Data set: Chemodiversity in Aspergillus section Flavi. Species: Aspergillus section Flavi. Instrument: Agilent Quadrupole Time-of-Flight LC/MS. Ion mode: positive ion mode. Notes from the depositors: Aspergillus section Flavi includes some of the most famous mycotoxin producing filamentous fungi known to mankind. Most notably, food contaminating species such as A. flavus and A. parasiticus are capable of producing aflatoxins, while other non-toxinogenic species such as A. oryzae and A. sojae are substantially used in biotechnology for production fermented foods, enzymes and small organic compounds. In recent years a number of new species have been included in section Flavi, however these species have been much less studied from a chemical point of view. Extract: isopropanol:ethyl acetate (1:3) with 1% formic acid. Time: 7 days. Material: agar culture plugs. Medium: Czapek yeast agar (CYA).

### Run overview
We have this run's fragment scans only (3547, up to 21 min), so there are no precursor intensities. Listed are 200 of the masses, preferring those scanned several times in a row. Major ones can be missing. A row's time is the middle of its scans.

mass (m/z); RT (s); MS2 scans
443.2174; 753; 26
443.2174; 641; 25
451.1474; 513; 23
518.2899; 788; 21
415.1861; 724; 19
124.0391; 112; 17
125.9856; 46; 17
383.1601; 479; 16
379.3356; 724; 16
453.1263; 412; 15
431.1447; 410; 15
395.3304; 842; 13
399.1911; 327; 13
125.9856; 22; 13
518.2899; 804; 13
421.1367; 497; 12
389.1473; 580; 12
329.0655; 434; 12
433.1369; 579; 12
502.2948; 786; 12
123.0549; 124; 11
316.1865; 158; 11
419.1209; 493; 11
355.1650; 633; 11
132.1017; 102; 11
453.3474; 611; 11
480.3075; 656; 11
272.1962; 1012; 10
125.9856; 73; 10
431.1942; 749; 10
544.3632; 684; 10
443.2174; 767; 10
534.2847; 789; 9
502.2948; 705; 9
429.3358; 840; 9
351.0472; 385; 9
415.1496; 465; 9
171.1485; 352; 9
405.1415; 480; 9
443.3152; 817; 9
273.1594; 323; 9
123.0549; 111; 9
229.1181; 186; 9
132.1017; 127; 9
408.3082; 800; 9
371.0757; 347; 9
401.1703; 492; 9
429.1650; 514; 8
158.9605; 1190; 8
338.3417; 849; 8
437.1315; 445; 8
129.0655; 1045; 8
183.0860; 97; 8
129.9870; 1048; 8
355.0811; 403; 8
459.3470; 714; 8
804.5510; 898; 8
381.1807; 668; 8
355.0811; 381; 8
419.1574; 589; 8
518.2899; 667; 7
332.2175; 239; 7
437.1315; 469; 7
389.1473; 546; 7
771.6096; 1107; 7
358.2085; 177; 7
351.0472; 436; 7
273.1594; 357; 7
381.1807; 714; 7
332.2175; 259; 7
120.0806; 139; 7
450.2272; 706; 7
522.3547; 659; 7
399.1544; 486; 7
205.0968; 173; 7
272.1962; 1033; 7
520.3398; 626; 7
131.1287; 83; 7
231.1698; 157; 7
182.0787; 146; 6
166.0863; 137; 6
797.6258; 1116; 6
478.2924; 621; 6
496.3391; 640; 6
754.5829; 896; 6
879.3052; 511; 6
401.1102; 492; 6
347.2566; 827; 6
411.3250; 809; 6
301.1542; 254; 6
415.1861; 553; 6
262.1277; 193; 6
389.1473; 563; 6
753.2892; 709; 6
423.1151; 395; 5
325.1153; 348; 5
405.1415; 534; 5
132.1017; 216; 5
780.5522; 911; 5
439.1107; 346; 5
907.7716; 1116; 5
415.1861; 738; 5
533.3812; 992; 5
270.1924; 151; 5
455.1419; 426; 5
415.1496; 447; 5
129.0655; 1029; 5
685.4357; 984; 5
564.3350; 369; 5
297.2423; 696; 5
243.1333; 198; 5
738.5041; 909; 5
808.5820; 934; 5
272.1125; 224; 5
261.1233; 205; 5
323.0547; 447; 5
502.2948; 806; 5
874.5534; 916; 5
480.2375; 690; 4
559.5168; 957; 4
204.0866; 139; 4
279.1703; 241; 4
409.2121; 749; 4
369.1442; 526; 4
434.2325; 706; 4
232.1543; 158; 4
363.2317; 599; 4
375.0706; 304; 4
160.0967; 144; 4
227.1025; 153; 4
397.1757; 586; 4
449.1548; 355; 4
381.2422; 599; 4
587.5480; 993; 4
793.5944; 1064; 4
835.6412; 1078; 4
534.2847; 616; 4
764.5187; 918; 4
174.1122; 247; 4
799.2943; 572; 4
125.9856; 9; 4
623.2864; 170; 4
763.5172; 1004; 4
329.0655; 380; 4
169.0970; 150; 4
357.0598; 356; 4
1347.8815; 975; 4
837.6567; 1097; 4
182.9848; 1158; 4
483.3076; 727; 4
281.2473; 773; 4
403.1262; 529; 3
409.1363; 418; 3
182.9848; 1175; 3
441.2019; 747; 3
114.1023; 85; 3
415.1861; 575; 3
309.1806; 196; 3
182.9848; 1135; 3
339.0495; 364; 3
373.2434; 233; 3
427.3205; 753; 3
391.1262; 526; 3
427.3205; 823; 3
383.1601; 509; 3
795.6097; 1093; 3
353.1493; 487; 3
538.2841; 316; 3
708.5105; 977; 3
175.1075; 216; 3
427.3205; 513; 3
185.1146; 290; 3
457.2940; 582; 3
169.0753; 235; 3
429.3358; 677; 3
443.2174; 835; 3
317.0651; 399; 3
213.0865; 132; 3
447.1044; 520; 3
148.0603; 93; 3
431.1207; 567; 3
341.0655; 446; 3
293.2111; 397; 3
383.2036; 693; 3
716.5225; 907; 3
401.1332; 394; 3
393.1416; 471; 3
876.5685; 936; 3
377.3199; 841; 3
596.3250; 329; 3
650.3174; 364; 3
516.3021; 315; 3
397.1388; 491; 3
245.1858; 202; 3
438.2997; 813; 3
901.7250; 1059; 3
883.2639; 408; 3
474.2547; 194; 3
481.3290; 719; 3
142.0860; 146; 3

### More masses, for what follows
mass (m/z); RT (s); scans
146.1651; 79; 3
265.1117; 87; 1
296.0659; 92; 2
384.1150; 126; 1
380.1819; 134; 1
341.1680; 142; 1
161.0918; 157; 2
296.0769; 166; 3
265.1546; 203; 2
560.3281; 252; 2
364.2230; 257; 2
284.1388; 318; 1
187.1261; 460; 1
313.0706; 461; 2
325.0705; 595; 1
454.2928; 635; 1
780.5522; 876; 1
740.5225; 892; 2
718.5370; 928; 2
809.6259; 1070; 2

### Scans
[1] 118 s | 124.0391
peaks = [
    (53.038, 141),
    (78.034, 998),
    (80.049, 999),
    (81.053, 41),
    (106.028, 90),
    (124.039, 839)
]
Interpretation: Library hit: nicotinic acid; C6H5NO2; [M+H]+; O=C(O)c1cccnc1. Isomers are not excluded. Belongs to Organoheterocyclic compounds > Pyridines and derivatives.
Annotated peaks:
124.039 C6H6NO2+ (precursor)
106.028 C6H4NO+
80.049 C5H6N+
78.034 C5H4N+
53.038 C4H5+

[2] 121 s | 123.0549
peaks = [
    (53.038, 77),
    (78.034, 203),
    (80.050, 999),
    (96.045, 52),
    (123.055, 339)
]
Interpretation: Level 2: Nicotinamide | C6H6N2O | [M+H]+ | N=C(O)c1cccnc1.
Annotated peaks:
123.055 C6H7N2O+ (precursor)
96.045 C5H6NO+
80.050 C5H6N+
78.034 C5H4N+
53.038 C4H5+

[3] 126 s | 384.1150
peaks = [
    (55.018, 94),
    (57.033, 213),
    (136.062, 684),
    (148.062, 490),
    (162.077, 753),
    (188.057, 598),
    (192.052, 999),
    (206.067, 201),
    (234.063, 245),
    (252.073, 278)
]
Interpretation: Tentative: S-N6-succinyladenosine (C14H17N5O8, [M+H]+), O=C(O)CC(Nc1ncnc2c1ncn2C1OC(CO)C(O)C1O)C(=O)O, or a close isomer.
Annotated peaks:
252.073 C9H10N5O4+
206.067 C8H8N5O2+
192.052 C7H6N5O2+
188.057 C8H6N5O+
148.062 C6H6N5+
136.062 C5H6N5+

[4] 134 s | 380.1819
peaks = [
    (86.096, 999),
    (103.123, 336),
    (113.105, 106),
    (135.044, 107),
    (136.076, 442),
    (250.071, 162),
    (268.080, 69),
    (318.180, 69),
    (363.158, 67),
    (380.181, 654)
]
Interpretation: [M+H]+ of C18H25N3O6; best candidate, uncertain: Cathestatin C, NCCCCCNC(=O)C(Cc1ccc(O)cc1)NC(=O)C1OC1C(=O)O. Estimated probability 0.60. Class: Carboxylic acids and derivatives.
Candidates for C18H25N3O6 [M+H]+, with the chance of each:
0.60 Cathestatin C, NCCCCCNC(=O)C(Cc1ccc(O)cc1)NC(=O)C1OC1C(=O)O
0.40 not listed
Annotated peaks:
380.181 C18H26N3O6+ (precursor)
318.180 C17H24N3O3+
268.080 C12H14NO6+
250.071 C12H12NO5+
136.076 C8H10NO+
135.044 C8H7O2+
103.123 C5H15N2+
86.096 C5H12N+

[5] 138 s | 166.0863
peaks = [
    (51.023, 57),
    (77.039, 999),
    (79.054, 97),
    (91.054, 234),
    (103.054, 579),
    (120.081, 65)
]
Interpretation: Phenylalanine, C9H11NO2, [M+H]+, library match (level 2). SMILES NC(Cc1ccccc1)C(=O)O. Compound class: Organic acids and derivatives / Carboxylic acids and derivatives.
Annotated peaks:
120.081 C8H10N+ phenylalanine immonium
103.054 C8H7+
91.054 C7H7+ benzyl/tropylium
79.054 C6H7+ (*c1ccccc1)
77.039 C6H5+ phenyl
51.023 C4H3+

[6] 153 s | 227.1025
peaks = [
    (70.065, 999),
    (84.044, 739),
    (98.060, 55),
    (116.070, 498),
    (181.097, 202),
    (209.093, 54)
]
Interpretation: PyroGlu-Pro, C10H14N2O4, [M+H]+, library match (level 2). SMILES O=C1CCC(C(=O)N2CCCC2C(=O)O)N1 Stereochemistry is not determined. Compound class: Carboxylic acids and derivatives.
Annotated peaks:
181.097 C9H13N2O2+
116.070 C5H10NO2+
98.060 C5H8NO+
84.044 C4H6NO+ (*C1CCC(=O)N1)
70.065 C4H8N+ pyrrolinium (proline/pyrrolidine immonium)

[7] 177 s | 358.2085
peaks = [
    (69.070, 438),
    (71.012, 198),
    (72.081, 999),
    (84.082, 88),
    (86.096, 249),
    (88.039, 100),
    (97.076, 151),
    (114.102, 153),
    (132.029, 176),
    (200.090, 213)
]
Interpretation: Level 2: 3-[[(2S)-1-(4-carbamimidamidobutylamino)-4-methyl-1-oxopentan-2-yl]carbamoyl]oxirane-2-carboxylic acid | C15H27N5O5 | [M+H]+ | CC(C)CC(NC(=O)C1OC1C(=O)O)C(=O)NCCCCN=C(N)N Isomers are not excluded.
Annotated peaks:
200.090 C7H12N4O3+•
132.029 C4H6NO4+
114.102 C5H12N3+
97.076 C5H9N2+
88.039 C3H6NO2+
86.096 C5H12N+
72.081 C4H10N+
71.012 C3H3O2+
69.070 C5H9+

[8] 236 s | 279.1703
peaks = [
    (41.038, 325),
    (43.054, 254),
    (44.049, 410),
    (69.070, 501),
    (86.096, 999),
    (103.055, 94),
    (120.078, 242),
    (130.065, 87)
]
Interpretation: [M+H]+ of C15H22N2O3: H-Ile-Phe, CCC(C)C(N)C(=O)NC(Cc1ccccc1)C(=O)O, or an isomer much like it. Estimated probability 0.96. Class: Carboxylic acids and derivatives.
Annotated peaks:
130.065 C9H8N+
103.055 C8H7+
86.096 C5H12N+
69.070 C5H9+
44.049 C2H6N+
43.054 C3H7+
41.038 C3H5+

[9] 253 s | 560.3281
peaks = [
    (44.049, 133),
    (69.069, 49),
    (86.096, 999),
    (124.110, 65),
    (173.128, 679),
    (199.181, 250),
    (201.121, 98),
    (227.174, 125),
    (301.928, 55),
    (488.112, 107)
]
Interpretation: Tentatively CCC(C)C(NC(=O)C(CC(C)C)NC(=O)C(N)CO)C(=O)NC(CC(=O)O)C(=O)NC(CC(C)C)C(=O)O or a related isomer (C25H45N5O9, [M+H]+). Estimated probability 0.52.
Annotated peaks:
199.181 C11H23N2O+
173.128 C8H17N2O2+
86.096 C5H12N+
69.069 C5H9+
44.049 C2H6N+

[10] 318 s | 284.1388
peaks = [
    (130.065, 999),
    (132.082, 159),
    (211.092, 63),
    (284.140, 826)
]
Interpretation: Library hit: cyclo(L-Trp-L-Pro); C16H17N3O2; [M+H]+; O=C1NC(Cc2c[nH]c3ccccc23)C(=O)N2CCCC12. Compound class: Organic acids and derivatives > Carboxylic acids and derivatives.
Annotated peaks:
284.140 C16H18N3O2+ (precursor)
130.065 C9H8N+ indolylmethyl (quinolinium)

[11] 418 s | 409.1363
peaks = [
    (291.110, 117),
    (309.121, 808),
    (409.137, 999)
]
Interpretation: [M+Na]+ of C20H22N2O6; best candidate, uncertain: COC(=O)CC(=O)N1C(=O)C2C(Cc3cccc4c3C2(O)C(=O)N4C)C1(C)C. This ion alone may not settle the call. Estimated probability 0.56.
Annotated peaks:
409.137 C20H22N2NaO6+ (precursor)
309.121 C16H18N2NaO3+
291.110 C16H16N2NaO2+

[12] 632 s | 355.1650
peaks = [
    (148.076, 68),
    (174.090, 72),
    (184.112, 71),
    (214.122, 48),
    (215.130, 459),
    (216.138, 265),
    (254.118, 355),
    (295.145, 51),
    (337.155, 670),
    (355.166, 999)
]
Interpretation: [M+H]+ of C20H22N2O4; best candidate, uncertain: Asperorydine H, CNc1cccc2c1C(=O)C1C3C(O)=C(C(C)=O)C(=O)N3C(C)(C)C1C2. Estimated probability 0.66.
Candidates for C20H22N2O4 [M+H]+, with the chance of each:
0.66 Asperorydine H, CNc1cccc2c1C(=O)C1C3C(O)=C(C(C)=O)C(=O)N3C(C)(C)C1C2
0.34 not listed
Annotated peaks:
355.166 C20H23N2O4+ (precursor)
337.155 C20H21N2O3+
295.145 C18H19N2O2+
254.118 C16H16NO2+
216.138 C14H18NO+
215.130 C14H17NO+•
214.122 C14H16NO+
184.112 C13H14N+
174.090 C11H12NO+
148.076 C9H10NO+

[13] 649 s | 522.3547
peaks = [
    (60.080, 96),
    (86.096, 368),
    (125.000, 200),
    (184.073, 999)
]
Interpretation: lysophosphatidylcholine; LPC 18:1; C26H52NO7P; [M+H]+.
Annotated peaks:
184.073 C5H15NO4P+
125.000 C2H6O4P+
86.096 C5H12N+
60.080 C3H10N+

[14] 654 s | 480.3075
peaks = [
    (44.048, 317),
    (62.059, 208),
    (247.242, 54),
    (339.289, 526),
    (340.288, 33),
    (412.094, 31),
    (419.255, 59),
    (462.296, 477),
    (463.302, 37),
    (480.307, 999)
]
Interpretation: Level 3: LPE 18:1 | C23H46NO7P | [M+H]+. Double-bond position and branching are not determined.
Annotated peaks:
480.307 C23H47NO7P+ (precursor)
462.296 C23H45NO6P+
419.255 C21H40O6P+
339.289 C21H39O3+
247.242 C18H31+
62.059 C2H8NO+

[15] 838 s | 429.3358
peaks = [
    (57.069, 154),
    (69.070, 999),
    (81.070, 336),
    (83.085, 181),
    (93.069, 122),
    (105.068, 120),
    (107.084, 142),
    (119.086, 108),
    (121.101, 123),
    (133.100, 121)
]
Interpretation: [M+H]+ of C28H44O3. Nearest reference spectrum Ergosterol peroxide, CC(C)C(C)C=CC(C)C1CCC2C1(C)CCC1C23C=CC2(CC(O)CCC12C)OO3; the fit is partial, so an isomer is as likely.
Annotated peaks:
133.100 C10H13+
121.101 C9H13+
119.086 C9H11+
107.084 C8H11+
93.069 C7H9+
83.085 C6H11+
81.070 C6H9+
69.070 C5H9+
57.069 C4H9+

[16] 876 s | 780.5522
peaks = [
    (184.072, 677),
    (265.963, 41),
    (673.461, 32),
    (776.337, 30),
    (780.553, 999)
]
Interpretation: [M+H]+ of PC 36:5, C44H78NO8P (rule-based lipid annotation). Only the total of carbons and double bonds is known.
Annotated peaks:
780.553 C44H79NO8P+ (precursor)

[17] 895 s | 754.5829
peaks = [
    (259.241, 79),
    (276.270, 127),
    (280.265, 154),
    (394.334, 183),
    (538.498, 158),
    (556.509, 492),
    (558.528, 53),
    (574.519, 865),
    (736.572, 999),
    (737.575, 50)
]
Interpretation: Lipid HexCer 37:3;O3 (C43H79NO9, [M+H]+); chains and positions are not fixed. Estimated probability 0.96.
Annotated peaks:
736.572 C43H78NO8+
574.519 C37H68NO3+
556.509 C37H66NO2+
259.241 C19H31+

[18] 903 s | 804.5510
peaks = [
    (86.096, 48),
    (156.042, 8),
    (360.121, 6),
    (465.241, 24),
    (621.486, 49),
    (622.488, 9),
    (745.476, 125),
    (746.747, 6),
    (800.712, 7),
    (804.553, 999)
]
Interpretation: Lipid PC 36:4 (C44H80NO8P, [M+Na]+); chains and positions are not fixed. Estimated probability 0.95.
Annotated peaks:
804.553 C44H80NNaO8P+ (precursor)
745.476 C41H71NaO8P+
465.241 C25H38O6P+
86.096 C5H12N+

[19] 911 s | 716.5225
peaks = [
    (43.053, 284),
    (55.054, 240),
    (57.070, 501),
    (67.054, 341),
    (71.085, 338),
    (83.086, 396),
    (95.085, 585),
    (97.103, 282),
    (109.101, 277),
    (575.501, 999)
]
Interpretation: PE 34:2, C39H74NO8P, [M+H]+; phosphatidylethanolamine by its class-specific fragments. Sum composition; the individual chains are not resolved.
Annotated peaks:
575.501 C37H67O4+
109.101 C8H13+
95.085 C7H11+
83.086 C6H11+
71.085 C5H11+
67.054 C5H7+
57.070 C4H9+
55.054 C4H7+
43.053 C3H7+

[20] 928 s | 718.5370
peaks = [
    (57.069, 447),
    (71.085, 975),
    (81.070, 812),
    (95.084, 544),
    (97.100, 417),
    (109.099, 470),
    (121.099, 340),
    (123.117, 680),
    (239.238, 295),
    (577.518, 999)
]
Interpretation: Level 3: PE 34:1 | C39H76NO8P | [M+H]+. Only the total of carbons and double bonds is known.
Annotated peaks:
577.518 C37H69O4+
123.117 C9H15+
97.100 C7H13+
95.084 C7H11+
81.070 C6H9+
71.085 C5H11+
57.069 C4H9+

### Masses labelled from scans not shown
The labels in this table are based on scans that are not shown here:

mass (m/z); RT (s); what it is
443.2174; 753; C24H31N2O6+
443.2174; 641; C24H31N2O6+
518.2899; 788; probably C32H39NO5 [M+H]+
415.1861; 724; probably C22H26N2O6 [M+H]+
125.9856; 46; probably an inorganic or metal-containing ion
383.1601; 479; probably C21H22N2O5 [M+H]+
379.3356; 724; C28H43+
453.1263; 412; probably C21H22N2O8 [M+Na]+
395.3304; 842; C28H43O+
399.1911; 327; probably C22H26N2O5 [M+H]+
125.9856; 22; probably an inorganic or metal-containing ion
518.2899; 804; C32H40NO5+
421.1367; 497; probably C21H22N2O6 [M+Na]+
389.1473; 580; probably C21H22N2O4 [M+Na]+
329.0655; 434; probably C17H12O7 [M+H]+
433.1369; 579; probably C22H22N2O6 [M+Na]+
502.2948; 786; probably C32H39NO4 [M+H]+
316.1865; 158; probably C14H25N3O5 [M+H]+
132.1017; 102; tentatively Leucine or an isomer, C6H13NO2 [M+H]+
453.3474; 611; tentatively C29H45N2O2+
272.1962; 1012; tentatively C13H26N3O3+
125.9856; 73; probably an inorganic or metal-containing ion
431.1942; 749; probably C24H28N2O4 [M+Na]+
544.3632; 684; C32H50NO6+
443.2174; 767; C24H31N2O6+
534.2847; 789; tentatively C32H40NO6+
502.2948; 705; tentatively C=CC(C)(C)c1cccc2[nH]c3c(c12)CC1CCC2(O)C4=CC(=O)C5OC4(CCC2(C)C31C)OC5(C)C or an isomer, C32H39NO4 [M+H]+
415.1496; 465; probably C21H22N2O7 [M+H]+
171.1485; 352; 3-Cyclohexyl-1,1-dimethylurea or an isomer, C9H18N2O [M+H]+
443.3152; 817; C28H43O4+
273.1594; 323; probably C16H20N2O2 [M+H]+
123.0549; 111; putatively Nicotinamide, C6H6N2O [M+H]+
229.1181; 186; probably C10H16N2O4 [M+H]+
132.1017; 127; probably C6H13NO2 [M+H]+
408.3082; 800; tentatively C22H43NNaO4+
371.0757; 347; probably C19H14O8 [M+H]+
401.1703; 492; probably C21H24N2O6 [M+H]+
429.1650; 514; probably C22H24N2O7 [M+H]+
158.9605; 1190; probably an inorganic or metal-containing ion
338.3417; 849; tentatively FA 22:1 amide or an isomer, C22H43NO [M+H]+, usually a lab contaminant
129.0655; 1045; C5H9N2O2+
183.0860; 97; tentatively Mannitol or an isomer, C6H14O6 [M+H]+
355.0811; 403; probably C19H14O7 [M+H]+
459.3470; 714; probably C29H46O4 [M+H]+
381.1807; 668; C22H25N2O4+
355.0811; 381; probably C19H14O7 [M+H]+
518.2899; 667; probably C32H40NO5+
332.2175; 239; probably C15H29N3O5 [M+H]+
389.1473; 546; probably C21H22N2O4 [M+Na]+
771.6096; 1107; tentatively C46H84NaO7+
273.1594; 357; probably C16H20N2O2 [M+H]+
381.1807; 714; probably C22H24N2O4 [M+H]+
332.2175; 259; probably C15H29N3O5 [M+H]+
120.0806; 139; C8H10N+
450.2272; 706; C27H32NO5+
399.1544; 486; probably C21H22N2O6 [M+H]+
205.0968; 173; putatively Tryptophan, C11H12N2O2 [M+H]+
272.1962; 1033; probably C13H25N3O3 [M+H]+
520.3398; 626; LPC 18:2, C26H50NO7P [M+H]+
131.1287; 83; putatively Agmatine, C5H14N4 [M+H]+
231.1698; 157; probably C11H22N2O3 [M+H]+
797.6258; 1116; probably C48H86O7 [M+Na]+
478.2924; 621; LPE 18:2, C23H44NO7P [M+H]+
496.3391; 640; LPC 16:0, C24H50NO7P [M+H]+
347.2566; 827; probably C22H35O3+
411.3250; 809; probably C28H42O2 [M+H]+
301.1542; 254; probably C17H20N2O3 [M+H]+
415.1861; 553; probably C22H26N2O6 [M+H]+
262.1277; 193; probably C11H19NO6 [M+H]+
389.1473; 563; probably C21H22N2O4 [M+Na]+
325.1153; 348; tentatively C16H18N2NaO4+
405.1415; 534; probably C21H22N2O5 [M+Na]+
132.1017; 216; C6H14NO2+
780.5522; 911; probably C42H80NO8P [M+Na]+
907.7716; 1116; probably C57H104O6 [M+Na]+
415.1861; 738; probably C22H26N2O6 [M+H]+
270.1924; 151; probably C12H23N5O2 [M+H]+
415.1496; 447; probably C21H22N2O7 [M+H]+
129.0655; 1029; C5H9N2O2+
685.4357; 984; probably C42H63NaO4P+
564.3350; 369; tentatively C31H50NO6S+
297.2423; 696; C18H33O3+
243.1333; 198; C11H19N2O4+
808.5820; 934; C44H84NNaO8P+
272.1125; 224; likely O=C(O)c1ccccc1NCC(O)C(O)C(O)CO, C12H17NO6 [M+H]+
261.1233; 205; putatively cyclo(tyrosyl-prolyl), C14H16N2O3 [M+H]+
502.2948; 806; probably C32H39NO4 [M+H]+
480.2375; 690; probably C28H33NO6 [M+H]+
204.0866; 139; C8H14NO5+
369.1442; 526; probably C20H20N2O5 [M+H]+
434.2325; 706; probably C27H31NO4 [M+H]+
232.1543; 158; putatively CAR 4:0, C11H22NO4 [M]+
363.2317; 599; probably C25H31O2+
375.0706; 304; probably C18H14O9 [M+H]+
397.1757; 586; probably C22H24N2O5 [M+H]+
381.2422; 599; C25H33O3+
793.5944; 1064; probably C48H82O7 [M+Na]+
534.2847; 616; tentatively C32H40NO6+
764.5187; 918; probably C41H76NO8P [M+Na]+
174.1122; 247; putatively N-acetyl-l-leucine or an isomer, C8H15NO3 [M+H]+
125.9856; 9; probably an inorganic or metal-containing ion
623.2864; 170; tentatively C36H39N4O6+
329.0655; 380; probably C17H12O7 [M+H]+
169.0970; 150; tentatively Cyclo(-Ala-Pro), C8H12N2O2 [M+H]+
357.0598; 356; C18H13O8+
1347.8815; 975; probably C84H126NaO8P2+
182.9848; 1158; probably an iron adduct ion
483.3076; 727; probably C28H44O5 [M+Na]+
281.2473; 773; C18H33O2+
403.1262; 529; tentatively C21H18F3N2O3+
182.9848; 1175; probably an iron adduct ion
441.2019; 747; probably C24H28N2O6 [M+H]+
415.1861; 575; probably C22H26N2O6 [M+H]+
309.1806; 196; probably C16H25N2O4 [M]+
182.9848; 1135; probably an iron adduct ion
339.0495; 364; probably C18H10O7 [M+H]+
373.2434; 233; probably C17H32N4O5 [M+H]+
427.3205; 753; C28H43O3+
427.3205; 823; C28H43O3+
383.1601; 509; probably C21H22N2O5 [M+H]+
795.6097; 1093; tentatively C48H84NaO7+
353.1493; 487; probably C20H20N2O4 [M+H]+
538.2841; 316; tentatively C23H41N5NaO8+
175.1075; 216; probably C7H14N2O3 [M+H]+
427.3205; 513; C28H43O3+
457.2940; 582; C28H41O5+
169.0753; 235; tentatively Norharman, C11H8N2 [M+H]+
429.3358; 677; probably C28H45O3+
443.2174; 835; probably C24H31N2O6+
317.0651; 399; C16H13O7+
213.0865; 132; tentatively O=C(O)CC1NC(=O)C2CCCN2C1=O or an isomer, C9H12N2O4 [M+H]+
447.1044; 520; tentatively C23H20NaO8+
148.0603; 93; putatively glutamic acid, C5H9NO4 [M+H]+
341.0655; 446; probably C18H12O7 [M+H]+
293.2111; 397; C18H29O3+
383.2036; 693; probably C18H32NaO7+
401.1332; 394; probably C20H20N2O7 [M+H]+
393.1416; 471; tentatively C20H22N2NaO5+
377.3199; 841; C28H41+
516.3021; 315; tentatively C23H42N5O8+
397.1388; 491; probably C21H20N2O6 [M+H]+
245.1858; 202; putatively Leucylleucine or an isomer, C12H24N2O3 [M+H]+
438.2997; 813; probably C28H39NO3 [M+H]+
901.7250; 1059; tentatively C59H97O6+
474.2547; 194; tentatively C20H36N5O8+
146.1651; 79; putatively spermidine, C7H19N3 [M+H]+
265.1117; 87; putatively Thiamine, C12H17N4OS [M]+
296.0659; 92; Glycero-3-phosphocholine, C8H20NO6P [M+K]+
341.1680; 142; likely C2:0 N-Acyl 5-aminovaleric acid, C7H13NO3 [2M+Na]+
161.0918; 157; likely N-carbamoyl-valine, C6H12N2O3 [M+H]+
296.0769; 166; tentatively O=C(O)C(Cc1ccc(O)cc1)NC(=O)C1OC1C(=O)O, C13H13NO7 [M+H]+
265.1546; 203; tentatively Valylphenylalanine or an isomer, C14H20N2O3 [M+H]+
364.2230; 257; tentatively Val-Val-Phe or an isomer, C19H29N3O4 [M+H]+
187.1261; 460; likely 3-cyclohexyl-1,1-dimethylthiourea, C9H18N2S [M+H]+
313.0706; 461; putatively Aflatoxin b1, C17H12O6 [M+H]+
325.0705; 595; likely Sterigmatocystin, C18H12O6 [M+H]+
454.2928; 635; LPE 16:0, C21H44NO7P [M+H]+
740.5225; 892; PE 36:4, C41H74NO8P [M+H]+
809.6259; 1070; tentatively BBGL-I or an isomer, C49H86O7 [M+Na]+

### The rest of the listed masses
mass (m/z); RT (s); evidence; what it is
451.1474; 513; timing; probably [M+Na]+ of the molecule that gives 429.1650 (C22H24N2O7)
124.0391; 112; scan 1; putatively nicotinic acid, C6H5NO2 [M+H]+
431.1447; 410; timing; probably [M+H]+ of the molecule that gives 453.1263 (C21H22N2O8)
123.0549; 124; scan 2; putatively Nicotinamide, C6H6N2O [M+H]+
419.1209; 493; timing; probably [M+Na]+ of the molecule that gives 397.1388 (C21H20N2O6)
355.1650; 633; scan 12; tentatively Asperorydine H, C20H22N2O4 [M+H]+
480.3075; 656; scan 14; LPE 18:1, C23H46NO7P [M+H]+
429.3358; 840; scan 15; tentatively Ergosterol peroxide or an isomer, C28H44O3 [M+H]+
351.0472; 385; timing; probably [M+Na]+ of the molecule that gives 329.0655 (C17H12O7)
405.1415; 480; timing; probably [M+Na]+ of the molecule that gives 383.1601 (C21H22N2O5)
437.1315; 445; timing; probably [M+Na]+ of the molecule that gives 415.1496 (C21H22N2O7)
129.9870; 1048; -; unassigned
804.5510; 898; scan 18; PC 36:4, C44H80NO8P [M+Na]+
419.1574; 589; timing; probably [M+Na]+ of the molecule that gives 397.1757 (C22H24N2O5)
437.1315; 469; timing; probably [M+Na]+ of the molecule that gives 415.1496 (C21H22N2O7)
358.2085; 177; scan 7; putatively 3-[[(2S)-1-(4-carbamimidamidobutylamino)-4-methyl-1-oxopentan-2-yl]carbamoyl]oxirane-2-carboxylic acid or an isomer, C15H27N5O5 [M+H]+, usually a lab contaminant
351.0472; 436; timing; probably [M+Na]+ of the molecule that gives 329.0655 (C17H12O7)
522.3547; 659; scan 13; LPC 18:1, C26H52NO7P [M+H]+
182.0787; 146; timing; probably [M+Na]+ of the molecule that gives 341.1680 (likely C2:0 N-Acyl 5-aminovaleric acid)
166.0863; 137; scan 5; putatively Phenylalanine, C9H11NO2 [M+H]+
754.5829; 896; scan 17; HexCer 37:3;O3, C43H79NO9 [M+H]+
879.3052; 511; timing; probably [2M+Na]+ of the molecule that gives 429.1650 (C22H24N2O7)
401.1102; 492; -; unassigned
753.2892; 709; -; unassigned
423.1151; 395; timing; probably [M+Na]+ of the molecule that gives 401.1332 (C20H20N2O7)
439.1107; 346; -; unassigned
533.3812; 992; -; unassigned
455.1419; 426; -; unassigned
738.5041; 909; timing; probably [M+Na]+ of the molecule that gives 716.5225 (PE 34:2)
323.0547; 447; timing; probably [M+H-H2O]+ of the molecule that gives 341.0655 (C18H12O7)
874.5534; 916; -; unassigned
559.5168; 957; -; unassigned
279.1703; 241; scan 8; H-Ile-Phe or an isomer, C15H22N2O3 [M+H]+
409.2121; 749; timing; probably [M+H]+ of the molecule that gives 431.1942 (C24H28N2O4)
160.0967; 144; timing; probably [M+H]+ of the molecule that gives 341.1680 (likely C2:0 N-Acyl 5-aminovaleric acid)
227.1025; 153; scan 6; putatively PyroGlu-Pro, C10H14N2O4 [M+H]+
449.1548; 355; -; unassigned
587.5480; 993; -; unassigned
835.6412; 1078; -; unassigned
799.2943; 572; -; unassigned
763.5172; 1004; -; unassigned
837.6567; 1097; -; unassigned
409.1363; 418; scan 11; tentatively COC(=O)CC(=O)N1C(=O)C2C(Cc3cccc4c3C2(O)C(=O)N4C)C1(C)C, C20H22N2O6 [M+Na]+
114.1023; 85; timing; probably [M+H-NH3]+ of the molecule that gives 131.1287 (putatively Agmatine)
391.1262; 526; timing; probably [M+Na]+ of the molecule that gives 369.1442 (C20H20N2O5)
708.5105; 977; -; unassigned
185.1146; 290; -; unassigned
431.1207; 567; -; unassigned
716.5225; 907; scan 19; PE 34:2, C39H74NO8P [M+H]+
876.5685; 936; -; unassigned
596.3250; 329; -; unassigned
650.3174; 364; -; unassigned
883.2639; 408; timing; probably [2M+Na]+ of the molecule that gives 453.1263 (C21H22N2O8)
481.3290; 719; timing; probably [M+Na]+ of the molecule that gives 459.3470 (C29H46O4)
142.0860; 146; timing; probably [M+H-H2O]+ of the molecule that gives 341.1680 (likely C2:0 N-Acyl 5-aminovaleric acid)
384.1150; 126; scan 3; tentatively S-N6-succinyladenosine or an isomer, C14H17N5O8 [M+H]+
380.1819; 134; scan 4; tentatively Cathestatin C, C18H25N3O6 [M+H]+
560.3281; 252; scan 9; tentatively CCC(C)C(NC(=O)C(CC(C)C)NC(=O)C(N)CO)C(=O)NC(CC(=O)O)C(=O)NC(CC(C)C)C(=O)O or an isomer, C25H45N5O9 [M+H]+
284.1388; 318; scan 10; putatively cyclo(L-Trp-L-Pro), C16H17N3O2 [M+H]+
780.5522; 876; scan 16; PC 36:5, C44H78NO8P [M+H]+
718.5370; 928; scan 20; PE 34:1, C39H76NO8P [M+H]+

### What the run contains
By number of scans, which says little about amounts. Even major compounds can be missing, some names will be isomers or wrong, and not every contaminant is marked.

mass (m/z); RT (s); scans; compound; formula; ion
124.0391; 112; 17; putatively nicotinic acid; C6H5NO2; [M+H]+
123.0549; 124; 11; putatively Nicotinamide; C6H6N2O; [M+H]+
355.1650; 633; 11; tentatively Asperorydine H; C20H22N2O4; [M+H]+
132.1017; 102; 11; tentatively Leucine or an isomer; C6H13NO2; [M+H]+
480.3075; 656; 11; LPE 18:1; C23H46NO7P; [M+H]+
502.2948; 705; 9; tentatively C=CC(C)(C)c1cccc2[nH]c3c(c12)CC1CCC2(O)C4=CC(=O)C5OC4(CCC2(C)C31C)OC5(C)C or an isomer; C32H39NO4; [M+H]+
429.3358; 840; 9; tentatively Ergosterol peroxide or an isomer; C28H44O3; [M+H]+
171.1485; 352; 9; 3-Cyclohexyl-1,1-dimethylurea or an isomer; C9H18N2O; [M+H]+
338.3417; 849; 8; tentatively FA 22:1 amide or an isomer, usually a lab contaminant; C22H43NO; [M+H]+
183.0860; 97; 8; tentatively Mannitol or an isomer; C6H14O6; [M+H]+
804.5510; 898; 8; PC 36:4; C44H80NO8P; [M+Na]+
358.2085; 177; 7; putatively 3-[[(2S)-1-(4-carbamimidamidobutylamino)-4-methyl-1-oxopentan-2-yl]carbamoyl]oxirane-2-carboxylic acid or an isomer, usually a lab contaminant; C15H27N5O5; [M+H]+
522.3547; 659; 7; LPC 18:1; C26H52NO7P; [M+H]+
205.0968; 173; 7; putatively Tryptophan; C11H12N2O2; [M+H]+
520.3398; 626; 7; LPC 18:2; C26H50NO7P; [M+H]+
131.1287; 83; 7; putatively Agmatine; C5H14N4; [M+H]+
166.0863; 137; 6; putatively Phenylalanine; C9H11NO2; [M+H]+
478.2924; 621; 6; LPE 18:2; C23H44NO7P; [M+H]+
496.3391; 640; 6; LPC 16:0; C24H50NO7P; [M+H]+
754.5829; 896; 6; HexCer 37:3;O3; C43H79NO9; [M+H]+
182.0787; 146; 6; likely C2:0 N-Acyl 5-aminovaleric acid; C7H13NO3; probably [M+Na]+
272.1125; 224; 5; likely O=C(O)c1ccccc1NCC(O)C(O)C(O)CO; C12H17NO6; [M+H]+
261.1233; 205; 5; putatively cyclo(tyrosyl-prolyl); C14H16N2O3; [M+H]+
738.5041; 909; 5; PE 34:2; C39H74NO8P; probably [M+Na]+
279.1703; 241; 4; H-Ile-Phe or an isomer; C15H22N2O3; [M+H]+
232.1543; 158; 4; putatively CAR 4:0; C11H22NO4; [M]+
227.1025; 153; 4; putatively PyroGlu-Pro; C10H14N2O4; [M+H]+
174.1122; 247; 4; putatively N-acetyl-l-leucine or an isomer; C8H15NO3; [M+H]+
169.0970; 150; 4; tentatively Cyclo(-Ala-Pro); C8H12N2O2; [M+H]+
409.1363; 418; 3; tentatively COC(=O)CC(=O)N1C(=O)C2C(Cc3cccc4c3C2(O)C(=O)N4C)C1(C)C; C20H22N2O6; [M+Na]+
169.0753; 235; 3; tentatively Norharman; C11H8N2; [M+H]+
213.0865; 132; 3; tentatively O=C(O)CC1NC(=O)C2CCCN2C1=O or an isomer; C9H12N2O4; [M+H]+
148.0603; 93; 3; putatively glutamic acid; C5H9NO4; [M+H]+
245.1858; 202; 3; putatively Leucylleucine or an isomer; C12H24N2O3; [M+H]+
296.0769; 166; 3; tentatively O=C(O)C(Cc1ccc(O)cc1)NC(=O)C1OC1C(=O)O; C13H13NO7; [M+H]+
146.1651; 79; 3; putatively spermidine; C7H19N3; [M+H]+
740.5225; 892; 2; PE 36:4; C41H74NO8P; [M+H]+
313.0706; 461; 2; putatively Aflatoxin b1; C17H12O6; [M+H]+
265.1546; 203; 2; tentatively Valylphenylalanine or an isomer; C14H20N2O3; [M+H]+
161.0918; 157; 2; likely N-carbamoyl-valine; C6H12N2O3; [M+H]+
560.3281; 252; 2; tentatively CCC(C)C(NC(=O)C(CC(C)C)NC(=O)C(N)CO)C(=O)NC(CC(=O)O)C(=O)NC(CC(C)C)C(=O)O or an isomer; C25H45N5O9; [M+H]+
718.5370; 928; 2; PE 34:1; C39H76NO8P; [M+H]+
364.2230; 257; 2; tentatively Val-Val-Phe or an isomer; C19H29N3O4; [M+H]+
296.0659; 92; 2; Glycero-3-phosphocholine; C8H20NO6P; [M+K]+
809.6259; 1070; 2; tentatively BBGL-I or an isomer; C49H86O7; [M+Na]+
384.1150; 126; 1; tentatively S-N6-succinyladenosine or an isomer; C14H17N5O8; [M+H]+
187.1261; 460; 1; likely 3-cyclohexyl-1,1-dimethylthiourea; C9H18N2S; [M+H]+
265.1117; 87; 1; putatively Thiamine; C12H17N4OS; [M]+
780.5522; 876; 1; PC 36:5; C44H78NO8P; [M+H]+
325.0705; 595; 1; likely Sterigmatocystin; C18H12O6; [M+H]+
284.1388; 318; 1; putatively cyclo(L-Trp-L-Pro); C16H17N3O2; [M+H]+
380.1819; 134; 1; tentatively Cathestatin C; C18H25N3O6; [M+H]+
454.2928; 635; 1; LPE 16:0; C21H44NO7P; [M+H]+